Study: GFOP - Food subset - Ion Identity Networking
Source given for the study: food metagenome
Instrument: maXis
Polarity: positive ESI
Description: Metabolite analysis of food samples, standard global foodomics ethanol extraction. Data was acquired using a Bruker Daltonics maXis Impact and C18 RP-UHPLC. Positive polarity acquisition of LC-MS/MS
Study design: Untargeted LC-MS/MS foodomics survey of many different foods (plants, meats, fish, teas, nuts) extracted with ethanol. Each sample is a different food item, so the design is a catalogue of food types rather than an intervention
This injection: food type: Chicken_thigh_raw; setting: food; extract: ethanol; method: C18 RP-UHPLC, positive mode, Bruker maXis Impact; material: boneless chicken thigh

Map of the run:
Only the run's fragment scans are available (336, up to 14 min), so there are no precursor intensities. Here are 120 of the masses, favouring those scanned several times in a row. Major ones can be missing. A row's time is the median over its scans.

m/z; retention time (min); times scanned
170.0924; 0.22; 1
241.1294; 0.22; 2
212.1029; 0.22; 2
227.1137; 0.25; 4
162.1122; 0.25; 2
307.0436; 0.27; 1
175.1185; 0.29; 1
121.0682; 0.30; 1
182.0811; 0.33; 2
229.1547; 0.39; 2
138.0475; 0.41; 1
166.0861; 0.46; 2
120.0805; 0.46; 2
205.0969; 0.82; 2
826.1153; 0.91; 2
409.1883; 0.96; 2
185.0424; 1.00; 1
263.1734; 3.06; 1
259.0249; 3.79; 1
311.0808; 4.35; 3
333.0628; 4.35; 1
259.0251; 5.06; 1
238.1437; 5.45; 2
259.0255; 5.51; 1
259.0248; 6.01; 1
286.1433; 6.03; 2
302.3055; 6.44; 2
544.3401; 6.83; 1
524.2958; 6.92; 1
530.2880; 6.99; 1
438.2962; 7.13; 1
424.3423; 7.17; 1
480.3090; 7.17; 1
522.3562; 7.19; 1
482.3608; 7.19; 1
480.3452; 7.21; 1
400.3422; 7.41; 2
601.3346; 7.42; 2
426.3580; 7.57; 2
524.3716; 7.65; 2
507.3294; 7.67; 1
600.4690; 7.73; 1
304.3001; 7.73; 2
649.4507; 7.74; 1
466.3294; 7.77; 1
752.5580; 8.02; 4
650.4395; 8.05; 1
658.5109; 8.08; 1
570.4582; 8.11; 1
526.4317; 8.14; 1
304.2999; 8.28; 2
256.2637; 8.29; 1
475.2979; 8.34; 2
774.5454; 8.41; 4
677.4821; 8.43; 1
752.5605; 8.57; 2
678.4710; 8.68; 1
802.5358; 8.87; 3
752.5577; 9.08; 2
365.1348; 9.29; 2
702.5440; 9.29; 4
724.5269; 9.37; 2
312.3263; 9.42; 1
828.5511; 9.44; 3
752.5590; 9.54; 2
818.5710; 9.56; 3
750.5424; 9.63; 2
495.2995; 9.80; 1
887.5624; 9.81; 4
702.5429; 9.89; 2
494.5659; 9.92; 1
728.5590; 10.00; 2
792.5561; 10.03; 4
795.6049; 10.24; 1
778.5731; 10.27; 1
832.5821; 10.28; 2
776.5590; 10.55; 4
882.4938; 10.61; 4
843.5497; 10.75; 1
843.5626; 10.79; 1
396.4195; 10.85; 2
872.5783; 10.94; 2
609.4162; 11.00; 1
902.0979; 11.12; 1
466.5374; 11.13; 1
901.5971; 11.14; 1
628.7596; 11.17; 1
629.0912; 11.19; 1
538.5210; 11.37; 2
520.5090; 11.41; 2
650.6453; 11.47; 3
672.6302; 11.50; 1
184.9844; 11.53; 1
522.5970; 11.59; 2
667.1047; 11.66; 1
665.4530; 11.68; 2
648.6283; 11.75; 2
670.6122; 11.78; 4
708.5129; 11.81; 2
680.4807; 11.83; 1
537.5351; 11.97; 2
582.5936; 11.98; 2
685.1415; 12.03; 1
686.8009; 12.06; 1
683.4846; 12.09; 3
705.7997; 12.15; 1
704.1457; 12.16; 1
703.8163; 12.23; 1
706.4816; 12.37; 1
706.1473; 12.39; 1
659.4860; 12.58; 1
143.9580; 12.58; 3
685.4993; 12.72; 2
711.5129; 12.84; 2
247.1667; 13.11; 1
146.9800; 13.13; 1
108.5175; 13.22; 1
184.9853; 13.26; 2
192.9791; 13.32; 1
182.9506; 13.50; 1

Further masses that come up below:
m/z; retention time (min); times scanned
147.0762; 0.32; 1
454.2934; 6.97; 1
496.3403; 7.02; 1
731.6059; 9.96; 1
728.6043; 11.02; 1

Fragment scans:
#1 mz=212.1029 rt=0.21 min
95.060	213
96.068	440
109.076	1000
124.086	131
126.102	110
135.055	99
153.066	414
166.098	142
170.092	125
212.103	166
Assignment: [M+H]+ of C9H13N3O3, probably N-Acetyl-3-methylhistidine, CC(=O)NC(Cc1cncn1C)C(=O)O. (p = 0.78). Likely class: Carboxylic acids and derivatives.
Candidates for C9H13N3O3 [M+H]+, with the chance of each: N-Acetyl-3-methylhistidine, CC(=O)NC(Cc1cncn1C)C(=O)O 78%; N-Acetyl-1-methyl-histidine, CC(=O)NC(Cc1cn(C)cn1)C(=O)O 3%; none of these 19%
Peak assignments: 212.103 C9H14N3O3+ (precursor); 170.092 C7H12N3O2+; 166.098 C8H12N3O+; 153.066 C7H9N2O2+ (piece *C(Cc1cncn1C)C(=O)O); 135.055 C7H7N2O+; 126.102 C6H12N3+; 124.086 C6H10N3+; 109.076 C6H9N2+; 95.060 C5H7N2+ (piece *Cc1cncn1C)

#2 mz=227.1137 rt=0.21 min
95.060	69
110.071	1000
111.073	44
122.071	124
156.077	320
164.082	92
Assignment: C9H14N4O3, seen as [M+H]+. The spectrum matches Carnosine, NCCC(O)=NC(Cc1cnc[nH]1)C(=O)O (MSI level 2). (Organic acids and derivatives > Peptidomimetics).
Peak assignments: 164.082 C8H10N3O+; 156.077 C6H10N3O2+; 122.071 C6H8N3+; 110.071 C5H8N3+ histidine immonium; 95.060 C5H7N2+

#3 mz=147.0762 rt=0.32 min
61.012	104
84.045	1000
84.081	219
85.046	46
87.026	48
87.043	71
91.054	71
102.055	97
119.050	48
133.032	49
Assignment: [M+H]+ of C5H10N2O3, probably Glutamine, NC(=O)CCC(N)C(=O)O. This scan alone may not settle the call. (p = 0.75).
Candidates for C5H10N2O3 [M+H]+, with the chance of each: Glutamine, NC(=O)CCC(N)C(=O)O 75%; none of these 25%
Peak assignments: 102.055 C4H8NO2+; 87.043 C4H7O2+; 84.045 C4H6NO+

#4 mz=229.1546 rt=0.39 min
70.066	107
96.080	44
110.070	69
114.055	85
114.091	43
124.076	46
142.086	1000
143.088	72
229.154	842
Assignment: [M]+ of C11H21N2O3; best candidate, uncertain: Tmap, CC(C(=O)N1CCCC1C(=O)[O-])[N+](C)(C)C. (p = 0.69).
Candidates, with the chance of each: Tmap, CC(C(=O)N1CCCC1C(=O)[O-])[N+](C)(C)C as [M]+ 69%; C[N+](C)(C)CCC(=O)N1CCCC1C(=O)O as [M]+ (in silico) 3%; none of these 28%
Peak assignments: 229.154 C11H21N2O3+ (precursor); 142.086 C7H12NO2+; 124.076 C7H10NO+; 114.091 C6H12NO+; 114.055 C5H8NO2+; 96.080 C6H10N+; 70.066 C4H8N+

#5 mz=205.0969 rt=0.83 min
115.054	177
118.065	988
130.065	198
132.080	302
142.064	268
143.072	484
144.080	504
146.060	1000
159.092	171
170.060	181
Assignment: [M+H]+, C11H12N2O2, NC(Cc1c[nH]c2ccccc12)C(=O)O, Tryptophan [level 2]. (Organoheterocyclic compounds / Indoles and derivatives).
Peak assignments: 170.060 C11H8NO+; 159.092 C10H11N2+ tryptophan immonium; 146.060 C9H8NO+; 144.080 C10H10N+; 142.064 C10H8N+; 132.080 C9H10N+ (piece *Cc1c[nH]c2ccccc12); 130.065 C9H8N+ indolylmethyl (quinolinium); 118.065 C8H8N+ (piece *c1c[nH]c2ccccc12); 115.054 C9H7+

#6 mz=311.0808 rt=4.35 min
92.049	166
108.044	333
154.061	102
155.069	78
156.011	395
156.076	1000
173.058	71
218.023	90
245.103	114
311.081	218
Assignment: [M+H]+ of C12H14N4O4S, probably Sulfadimethoxine, COc1cc(NS(=O)(=O)c2ccc(N)cc2)nc(OC)n1. (p = 0.79). Likely class: Benzene and substituted derivatives.
Candidates for C12H14N4O4S [M+H]+, with the chance of each: Sulfadimethoxine, COc1cc(NS(=O)(=O)c2ccc(N)cc2)nc(OC)n1 79%; sulphamoprine, COc1cc(OC)nc(NS(=O)(=O)c2ccc(N)cc2)n1 9%; Sulfadoxine, COc1ncnc(NS(=O)(=O)c2ccc(N)cc2)c1OC 5%; none of these 7%
Peak assignments: 311.081 C12H15N4O4S+ (precursor); 245.103 C12H13N4O2+; 218.023 C6H8N3O4S+ (piece *S(=O)(=O)Nc1cc(OC)nc(OC)n1); 156.076 C6H10N3O2+ (piece *Nc1cc(OC)nc(OC)n1); 156.011 C6H6NO2S+ (piece *S(=O)(=O)c1ccc(N)cc1); 154.061 C6H8N3O2+ (piece *Nc1cc(OC)nc(OC)n1); 108.044 C6H6NO+; 92.049 C6H6N+ (piece *c1ccc(N)cc1)

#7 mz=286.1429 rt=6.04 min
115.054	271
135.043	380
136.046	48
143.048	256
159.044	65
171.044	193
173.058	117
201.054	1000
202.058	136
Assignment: Level 2: Piperine | C17H19NO3 | [M+H]+ | O=C(C=CC=Cc1ccc2c(c1)OCO2)N1CCCCC1. Class: Alkaloids and derivatives.
Peak assignments: 201.054 C12H9O3+ (piece *C(=O)C=CC=Cc1ccc2c(c1)OCO2); 173.058 C11H9O2+ (piece *C=CC=Cc1ccc2c(c1)OCO2); 171.044 C11H7O2+; 159.044 C10H7O2+; 143.048 C10H7O+; 135.043 C8H7O2+; 115.054 C9H7+

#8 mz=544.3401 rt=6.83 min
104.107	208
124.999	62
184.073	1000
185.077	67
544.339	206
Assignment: LPC 20:4, C28H50NO7P, [M+H]+; lysophosphatidylcholine by its class-specific fragments.
Peak assignments: 544.339 C28H51NO7P+ (precursor); 184.073 C5H15NO4P+; 124.999 C2H6O4P+; 104.107 C5H14NO+

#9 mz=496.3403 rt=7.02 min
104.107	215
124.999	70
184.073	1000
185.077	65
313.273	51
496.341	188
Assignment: lysophosphatidylcholine; LPC 16:0; C24H50NO7P; [M+H]+. The spectrum gives chain length, not branching or attachment site.
Peak assignments: 496.341 C24H51NO7P+ (precursor); 313.273 C19H37O3+; 184.073 C5H15NO4P+; 124.999 C2H6O4P+; 104.107 C5H14NO+

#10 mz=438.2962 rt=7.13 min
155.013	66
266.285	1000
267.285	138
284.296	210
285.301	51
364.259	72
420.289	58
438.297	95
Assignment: [M+H]+ of LPE O-16:1, C21H44NO6P; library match, given at the level the spectrum supports. Compound class: ether lysophosphatidylethanolamine.
Peak assignments: 438.297 C21H45NO6P+ (precursor); 420.289 C21H43NO5P+; 364.259 C18H39NO4P+; 284.296 C18H38NO+; 266.285 C18H36N+

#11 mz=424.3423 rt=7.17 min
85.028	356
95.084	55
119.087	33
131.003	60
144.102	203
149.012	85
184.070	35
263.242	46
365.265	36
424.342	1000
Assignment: Fragments are those of a acylcarnitine. Mass fits CAR 18:2, C25H45NO4, as [M+H]+.
Peak assignments: 424.342 C25H46NO4+ (precursor); 365.265 C22H37O4+; 144.102 C7H14NO2+; 119.087 C9H11+; 95.084 C7H11+; 85.028 C4H5O2+

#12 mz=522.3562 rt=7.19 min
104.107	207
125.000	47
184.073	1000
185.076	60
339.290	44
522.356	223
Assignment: Lipid: LPC 18:1 (C26H52NO7P, [M+H]+).
Peak assignments: 522.356 C26H53NO7P+ (precursor); 339.290 C21H39O3+; 184.073 C5H15NO4P+; 125.000 C2H6O4P+; 104.107 C5H14NO+

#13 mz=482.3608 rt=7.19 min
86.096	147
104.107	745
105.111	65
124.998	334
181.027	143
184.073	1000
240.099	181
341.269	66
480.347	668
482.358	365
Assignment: Level 3: C24H52NO6P | [M+H]+ | LPC O-16:0 or isomer. (ether lysophosphatidylcholine).
Peak assignments: 482.358 C24H53NO6P+ (precursor); 184.073 C5H15NO4P+; 124.998 C2H6O4P+; 104.107 C5H14NO+; 86.096 C5H12N+

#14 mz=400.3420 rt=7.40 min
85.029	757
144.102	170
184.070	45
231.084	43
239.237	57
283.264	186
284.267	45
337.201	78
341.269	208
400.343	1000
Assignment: [M+H]+ of CAR 16:0, C23H45NO4 (rule-based lipid annotation).
Peak assignments: 400.343 C23H46NO4+ (precursor); 341.269 C20H37O4+; 283.264 C18H35O2+; 239.237 C16H31O+; 144.102 C7H14NO2+; 85.029 C4H5O2+

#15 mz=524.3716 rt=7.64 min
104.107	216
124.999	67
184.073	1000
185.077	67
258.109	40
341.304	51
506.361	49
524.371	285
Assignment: Fragments are those of a lysophosphatidylcholine. Mass fits LPC 18:0, C26H54NO7P, as [M+H]+.
Peak assignments: 524.371 C26H55NO7P+ (precursor); 506.361 C26H53NO6P+; 341.304 C21H41O3+; 258.109 C8H21NO6P+; 184.073 C5H15NO4P+; 124.999 C2H6O4P+; 104.107 C5H14NO+

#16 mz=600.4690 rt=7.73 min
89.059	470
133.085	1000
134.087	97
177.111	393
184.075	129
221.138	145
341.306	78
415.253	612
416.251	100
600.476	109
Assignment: [M+NH4]+ of C30H62O10; probably Polidocanol, CCCCCCCCCCCCOCCOCCOCCOCCOCCOCCOCCOCCOCCO or a near isomer. (p = 0.73). Likely class: Organooxygen compounds.
Peak assignments: 416.251 C17H38NO10+; 415.253 C18H39O10+; 221.138 C10H21O5+; 184.075 C12H10NO+; 177.111 C8H17O4+; 133.085 C6H13O3+; 89.059 C4H9O2+

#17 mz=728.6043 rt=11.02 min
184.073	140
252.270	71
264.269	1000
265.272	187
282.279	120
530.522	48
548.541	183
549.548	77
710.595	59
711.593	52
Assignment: [M+H]+ of HexCer 18:1;O2/18:0, C42H81NO8 (rule-based lipid annotation).
Peak assignments: 710.595 C42H80NO7+; 548.541 C36H70NO2+; 282.279 C18H36NO+; 264.269 C18H34N+; 252.270 C17H34N+

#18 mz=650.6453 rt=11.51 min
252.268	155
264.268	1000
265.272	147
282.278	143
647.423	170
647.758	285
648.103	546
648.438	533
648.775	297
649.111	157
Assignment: The fragments point to ceramide: Cer 18:1;O2/24:0, C42H83NO3, [M+H]+.
Peak assignments: 282.278 C18H36NO+; 264.268 C18H34N+; 252.268 C17H34N+

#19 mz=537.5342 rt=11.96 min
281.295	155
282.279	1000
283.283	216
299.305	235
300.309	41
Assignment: [M+H]+ of C34H68N2O2; a weak lead is N-[2-(hexadecanoylamino)ethyl]hexadecanamide, CCCCCCCCCCCCCCCC(=O)NCCNC(=O)CCCCCCCCCCCCCCC or something close to it. (p = 0.68). Likely class: Fatty Acyls.
Peak assignments: 299.305 C18H39N2O+; 282.279 C18H36NO+; 281.295 C18H37N2+

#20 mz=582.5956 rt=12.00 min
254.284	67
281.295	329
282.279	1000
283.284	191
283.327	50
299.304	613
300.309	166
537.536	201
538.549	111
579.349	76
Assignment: [M+NH4]+ of C36H72N2O2; probably N-[2-(hexadecanoylamino)ethyl]octadecanamide, CCCCCCCCCCCCCCCCCC(=O)NCCNC(=O)CCCCCCCCCCCCCCC or a near isomer. (p = 0.70).
Peak assignments: 537.536 C34H69N2O2+; 299.304 C18H39N2O+; 282.279 C18H36NO+; 281.295 C18H37N2+; 254.284 C17H36N+

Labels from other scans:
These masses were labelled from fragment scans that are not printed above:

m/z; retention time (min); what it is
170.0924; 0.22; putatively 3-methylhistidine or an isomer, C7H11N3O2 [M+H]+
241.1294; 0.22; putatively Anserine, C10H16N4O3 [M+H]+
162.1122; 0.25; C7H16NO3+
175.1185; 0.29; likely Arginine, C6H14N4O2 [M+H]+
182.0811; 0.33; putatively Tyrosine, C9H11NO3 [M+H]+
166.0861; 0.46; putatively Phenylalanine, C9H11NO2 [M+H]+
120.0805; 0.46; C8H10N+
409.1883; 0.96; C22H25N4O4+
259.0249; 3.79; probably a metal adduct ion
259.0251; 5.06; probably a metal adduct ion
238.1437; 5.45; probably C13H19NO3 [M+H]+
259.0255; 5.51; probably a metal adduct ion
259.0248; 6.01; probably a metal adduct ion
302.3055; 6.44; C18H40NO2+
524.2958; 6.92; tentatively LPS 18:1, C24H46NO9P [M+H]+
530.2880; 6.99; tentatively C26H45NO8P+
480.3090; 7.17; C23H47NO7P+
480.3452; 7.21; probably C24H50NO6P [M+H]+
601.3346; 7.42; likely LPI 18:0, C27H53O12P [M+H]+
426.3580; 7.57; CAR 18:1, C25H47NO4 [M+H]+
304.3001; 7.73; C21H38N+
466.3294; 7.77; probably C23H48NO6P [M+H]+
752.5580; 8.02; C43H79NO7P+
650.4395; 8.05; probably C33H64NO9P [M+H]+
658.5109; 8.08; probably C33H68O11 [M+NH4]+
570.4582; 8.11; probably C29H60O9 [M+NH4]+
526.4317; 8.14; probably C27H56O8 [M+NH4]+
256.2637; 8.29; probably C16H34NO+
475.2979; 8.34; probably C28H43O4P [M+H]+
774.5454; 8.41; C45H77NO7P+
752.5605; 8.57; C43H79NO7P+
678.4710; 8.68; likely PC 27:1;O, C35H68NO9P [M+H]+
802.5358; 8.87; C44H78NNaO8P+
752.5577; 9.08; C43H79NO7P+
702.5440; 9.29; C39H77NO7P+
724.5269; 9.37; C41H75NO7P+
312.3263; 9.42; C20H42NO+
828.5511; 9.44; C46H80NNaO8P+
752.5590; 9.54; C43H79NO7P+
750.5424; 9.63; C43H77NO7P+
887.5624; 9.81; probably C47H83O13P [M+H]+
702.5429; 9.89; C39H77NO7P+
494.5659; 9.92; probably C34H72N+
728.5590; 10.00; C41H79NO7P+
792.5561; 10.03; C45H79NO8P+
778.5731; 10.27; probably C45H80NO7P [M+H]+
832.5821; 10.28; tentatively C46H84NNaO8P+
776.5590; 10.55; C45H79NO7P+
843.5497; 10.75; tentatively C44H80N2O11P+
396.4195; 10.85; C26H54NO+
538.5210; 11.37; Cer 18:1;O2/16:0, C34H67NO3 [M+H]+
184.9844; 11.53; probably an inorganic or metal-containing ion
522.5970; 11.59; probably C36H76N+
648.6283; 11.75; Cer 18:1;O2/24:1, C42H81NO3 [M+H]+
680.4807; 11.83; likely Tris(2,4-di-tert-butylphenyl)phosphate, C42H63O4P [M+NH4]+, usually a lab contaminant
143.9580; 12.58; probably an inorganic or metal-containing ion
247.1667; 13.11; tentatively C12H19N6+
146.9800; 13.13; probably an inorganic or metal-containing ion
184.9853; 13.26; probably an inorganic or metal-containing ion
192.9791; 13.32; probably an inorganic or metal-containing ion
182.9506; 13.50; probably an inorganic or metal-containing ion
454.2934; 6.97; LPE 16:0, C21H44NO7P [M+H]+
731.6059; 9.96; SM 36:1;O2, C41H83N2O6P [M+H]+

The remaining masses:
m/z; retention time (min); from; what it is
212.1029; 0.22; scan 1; likely N-Acetyl-3-methylhistidine, C9H13N3O3 [M+H]+
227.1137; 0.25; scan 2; putatively Carnosine, C9H14N4O3 [M+H]+
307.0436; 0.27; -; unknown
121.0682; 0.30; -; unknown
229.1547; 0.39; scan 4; tentatively Tmap, C11H21N2O3 [M]+
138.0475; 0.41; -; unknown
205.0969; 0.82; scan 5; putatively Tryptophan, C11H12N2O2 [M+H]+
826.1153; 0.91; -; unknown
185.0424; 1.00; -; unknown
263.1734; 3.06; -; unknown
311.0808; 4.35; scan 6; likely Sulfadimethoxine, C12H14N4O4S [M+H]+, often an added standard
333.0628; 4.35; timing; probably [M+Na]+ of the molecule that gives 311.0808 (likely Sulfadimethoxine), often an added standard
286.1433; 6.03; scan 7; putatively Piperine, C17H19NO3 [M+H]+
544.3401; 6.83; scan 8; LPC 20:4, C28H50NO7P [M+H]+
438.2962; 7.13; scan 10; putatively LPE O-16:1, C21H44NO6P [M+H]+
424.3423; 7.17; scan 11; CAR 18:2, C25H45NO4 [M+H]+
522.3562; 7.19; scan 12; LPC 18:1, C26H52NO7P [M+H]+
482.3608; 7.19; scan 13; tentatively LPC O-16:0 or an isomer, C24H52NO6P [M+H]+
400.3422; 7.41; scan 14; CAR 16:0, C23H45NO4 [M+H]+
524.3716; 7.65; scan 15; LPC 18:0, C26H54NO7P [M+H]+
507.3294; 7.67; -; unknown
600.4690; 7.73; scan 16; likely Polidocanol or an isomer, C30H62O10 [M+NH4]+, usually a lab contaminant
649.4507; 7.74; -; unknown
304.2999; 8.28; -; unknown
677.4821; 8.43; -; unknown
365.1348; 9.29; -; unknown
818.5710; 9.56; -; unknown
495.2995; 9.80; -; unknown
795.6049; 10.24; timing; probably [M+NH4]+ of the molecule that gives 778.5731 (C45H80NO7P)
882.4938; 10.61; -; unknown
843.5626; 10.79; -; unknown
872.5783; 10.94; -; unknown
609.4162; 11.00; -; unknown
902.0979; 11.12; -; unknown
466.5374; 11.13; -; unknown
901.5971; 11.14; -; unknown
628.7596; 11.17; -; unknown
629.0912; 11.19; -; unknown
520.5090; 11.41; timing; probably [M+H-H2O]+ of the molecule that gives 538.5210 (Cer 18:1;O2/16:0)
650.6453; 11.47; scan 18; Cer 18:1;O2/24:0, C42H83NO3 [M+H]+
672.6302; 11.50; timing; probably [M+Na]+ of the molecule that gives 650.6453 (Cer 18:1;O2/24:0)
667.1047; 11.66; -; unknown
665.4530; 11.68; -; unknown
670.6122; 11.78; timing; probably [M+Na]+ of the molecule that gives 648.6283 (Cer 18:1;O2/24:1)
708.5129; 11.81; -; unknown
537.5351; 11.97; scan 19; tentatively N-[2-(hexadecanoylamino)ethyl]hexadecanamide or an isomer, C34H68N2O2 [M+H]+, usually a lab contaminant
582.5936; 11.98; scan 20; likely N-[2-(hexadecanoylamino)ethyl]octadecanamide or an isomer, C36H72N2O2 [M+NH4]+, usually a lab contaminant
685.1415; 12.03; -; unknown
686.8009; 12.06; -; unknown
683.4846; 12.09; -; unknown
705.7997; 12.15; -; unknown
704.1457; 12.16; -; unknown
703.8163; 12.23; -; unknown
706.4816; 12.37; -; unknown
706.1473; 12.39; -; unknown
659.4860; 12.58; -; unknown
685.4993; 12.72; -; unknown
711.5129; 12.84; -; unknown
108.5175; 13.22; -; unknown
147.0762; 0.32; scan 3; likely Glutamine, C5H10N2O3 [M+H]+
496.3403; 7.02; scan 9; LPC 16:0, C24H50NO7P [M+H]+
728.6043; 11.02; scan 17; HexCer 18:1;O2/18:0, C42H81NO8 [M+H]+

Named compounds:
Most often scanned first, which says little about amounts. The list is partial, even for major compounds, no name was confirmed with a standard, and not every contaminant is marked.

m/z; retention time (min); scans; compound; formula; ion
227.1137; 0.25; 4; putatively Carnosine; C9H14N4O3; [M+H]+
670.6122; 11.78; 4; Cer 18:1;O2/24:1; C42H81NO3; probably [M+Na]+
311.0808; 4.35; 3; likely Sulfadimethoxine, often an added standard; C12H14N4O4S; [M+H]+
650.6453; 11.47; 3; Cer 18:1;O2/24:0; C42H83NO3; [M+H]+
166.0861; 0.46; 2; putatively Phenylalanine; C9H11NO2; [M+H]+
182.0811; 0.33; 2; putatively Tyrosine; C9H11NO3; [M+H]+
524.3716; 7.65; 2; LPC 18:0; C26H54NO7P; [M+H]+
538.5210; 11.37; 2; Cer 18:1;O2/16:0; C34H67NO3; [M+H]+
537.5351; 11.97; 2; tentatively N-[2-(hexadecanoylamino)ethyl]hexadecanamide or an isomer, usually a lab contaminant; C34H68N2O2; [M+H]+
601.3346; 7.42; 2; likely LPI 18:0; C27H53O12P; [M+H]+
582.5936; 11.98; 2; likely N-[2-(hexadecanoylamino)ethyl]octadecanamide or an isomer, usually a lab contaminant; C36H72N2O2; [M+NH4]+
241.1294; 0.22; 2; putatively Anserine; C10H16N4O3; [M+H]+
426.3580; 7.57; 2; CAR 18:1; C25H47NO4; [M+H]+
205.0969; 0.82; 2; putatively Tryptophan; C11H12N2O2; [M+H]+
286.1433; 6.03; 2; putatively Piperine; C17H19NO3; [M+H]+
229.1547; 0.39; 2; tentatively Tmap; C11H21N2O3; [M]+
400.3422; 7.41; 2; CAR 16:0; C23H45NO4; [M+H]+
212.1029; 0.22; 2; likely N-Acetyl-3-methylhistidine; C9H13N3O3; [M+H]+
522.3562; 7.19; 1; LPC 18:1; C26H52NO7P; [M+H]+
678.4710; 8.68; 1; likely PC 27:1;O; C35H68NO9P; [M+H]+
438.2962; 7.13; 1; putatively LPE O-16:1; C21H44NO6P; [M+H]+
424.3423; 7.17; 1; CAR 18:2; C25H45NO4; [M+H]+
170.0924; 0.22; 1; putatively 3-methylhistidine or an isomer; C7H11N3O2; [M+H]+
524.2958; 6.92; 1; tentatively LPS 18:1; C24H46NO9P; [M+H]+
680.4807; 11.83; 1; likely Tris(2,4-di-tert-butylphenyl)phosphate, usually a lab contaminant; C42H63O4P; [M+NH4]+
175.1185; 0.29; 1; likely Arginine; C6H14N4O2; [M+H]+
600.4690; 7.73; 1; likely Polidocanol or an isomer, usually a lab contaminant; C30H62O10; [M+NH4]+
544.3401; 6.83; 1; LPC 20:4; C28H50NO7P; [M+H]+
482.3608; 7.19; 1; tentatively LPC O-16:0 or an isomer; C24H52NO6P; [M+H]+
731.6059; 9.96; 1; SM 36:1;O2; C41H83N2O6P; [M+H]+
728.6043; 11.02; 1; HexCer 18:1;O2/18:0; C42H81NO8; [M+H]+
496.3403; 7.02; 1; LPC 16:0; C24H50NO7P; [M+H]+
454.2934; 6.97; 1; LPE 16:0; C21H44NO7P; [M+H]+
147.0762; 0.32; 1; likely Glutamine; C5H10N2O3; [M+H]+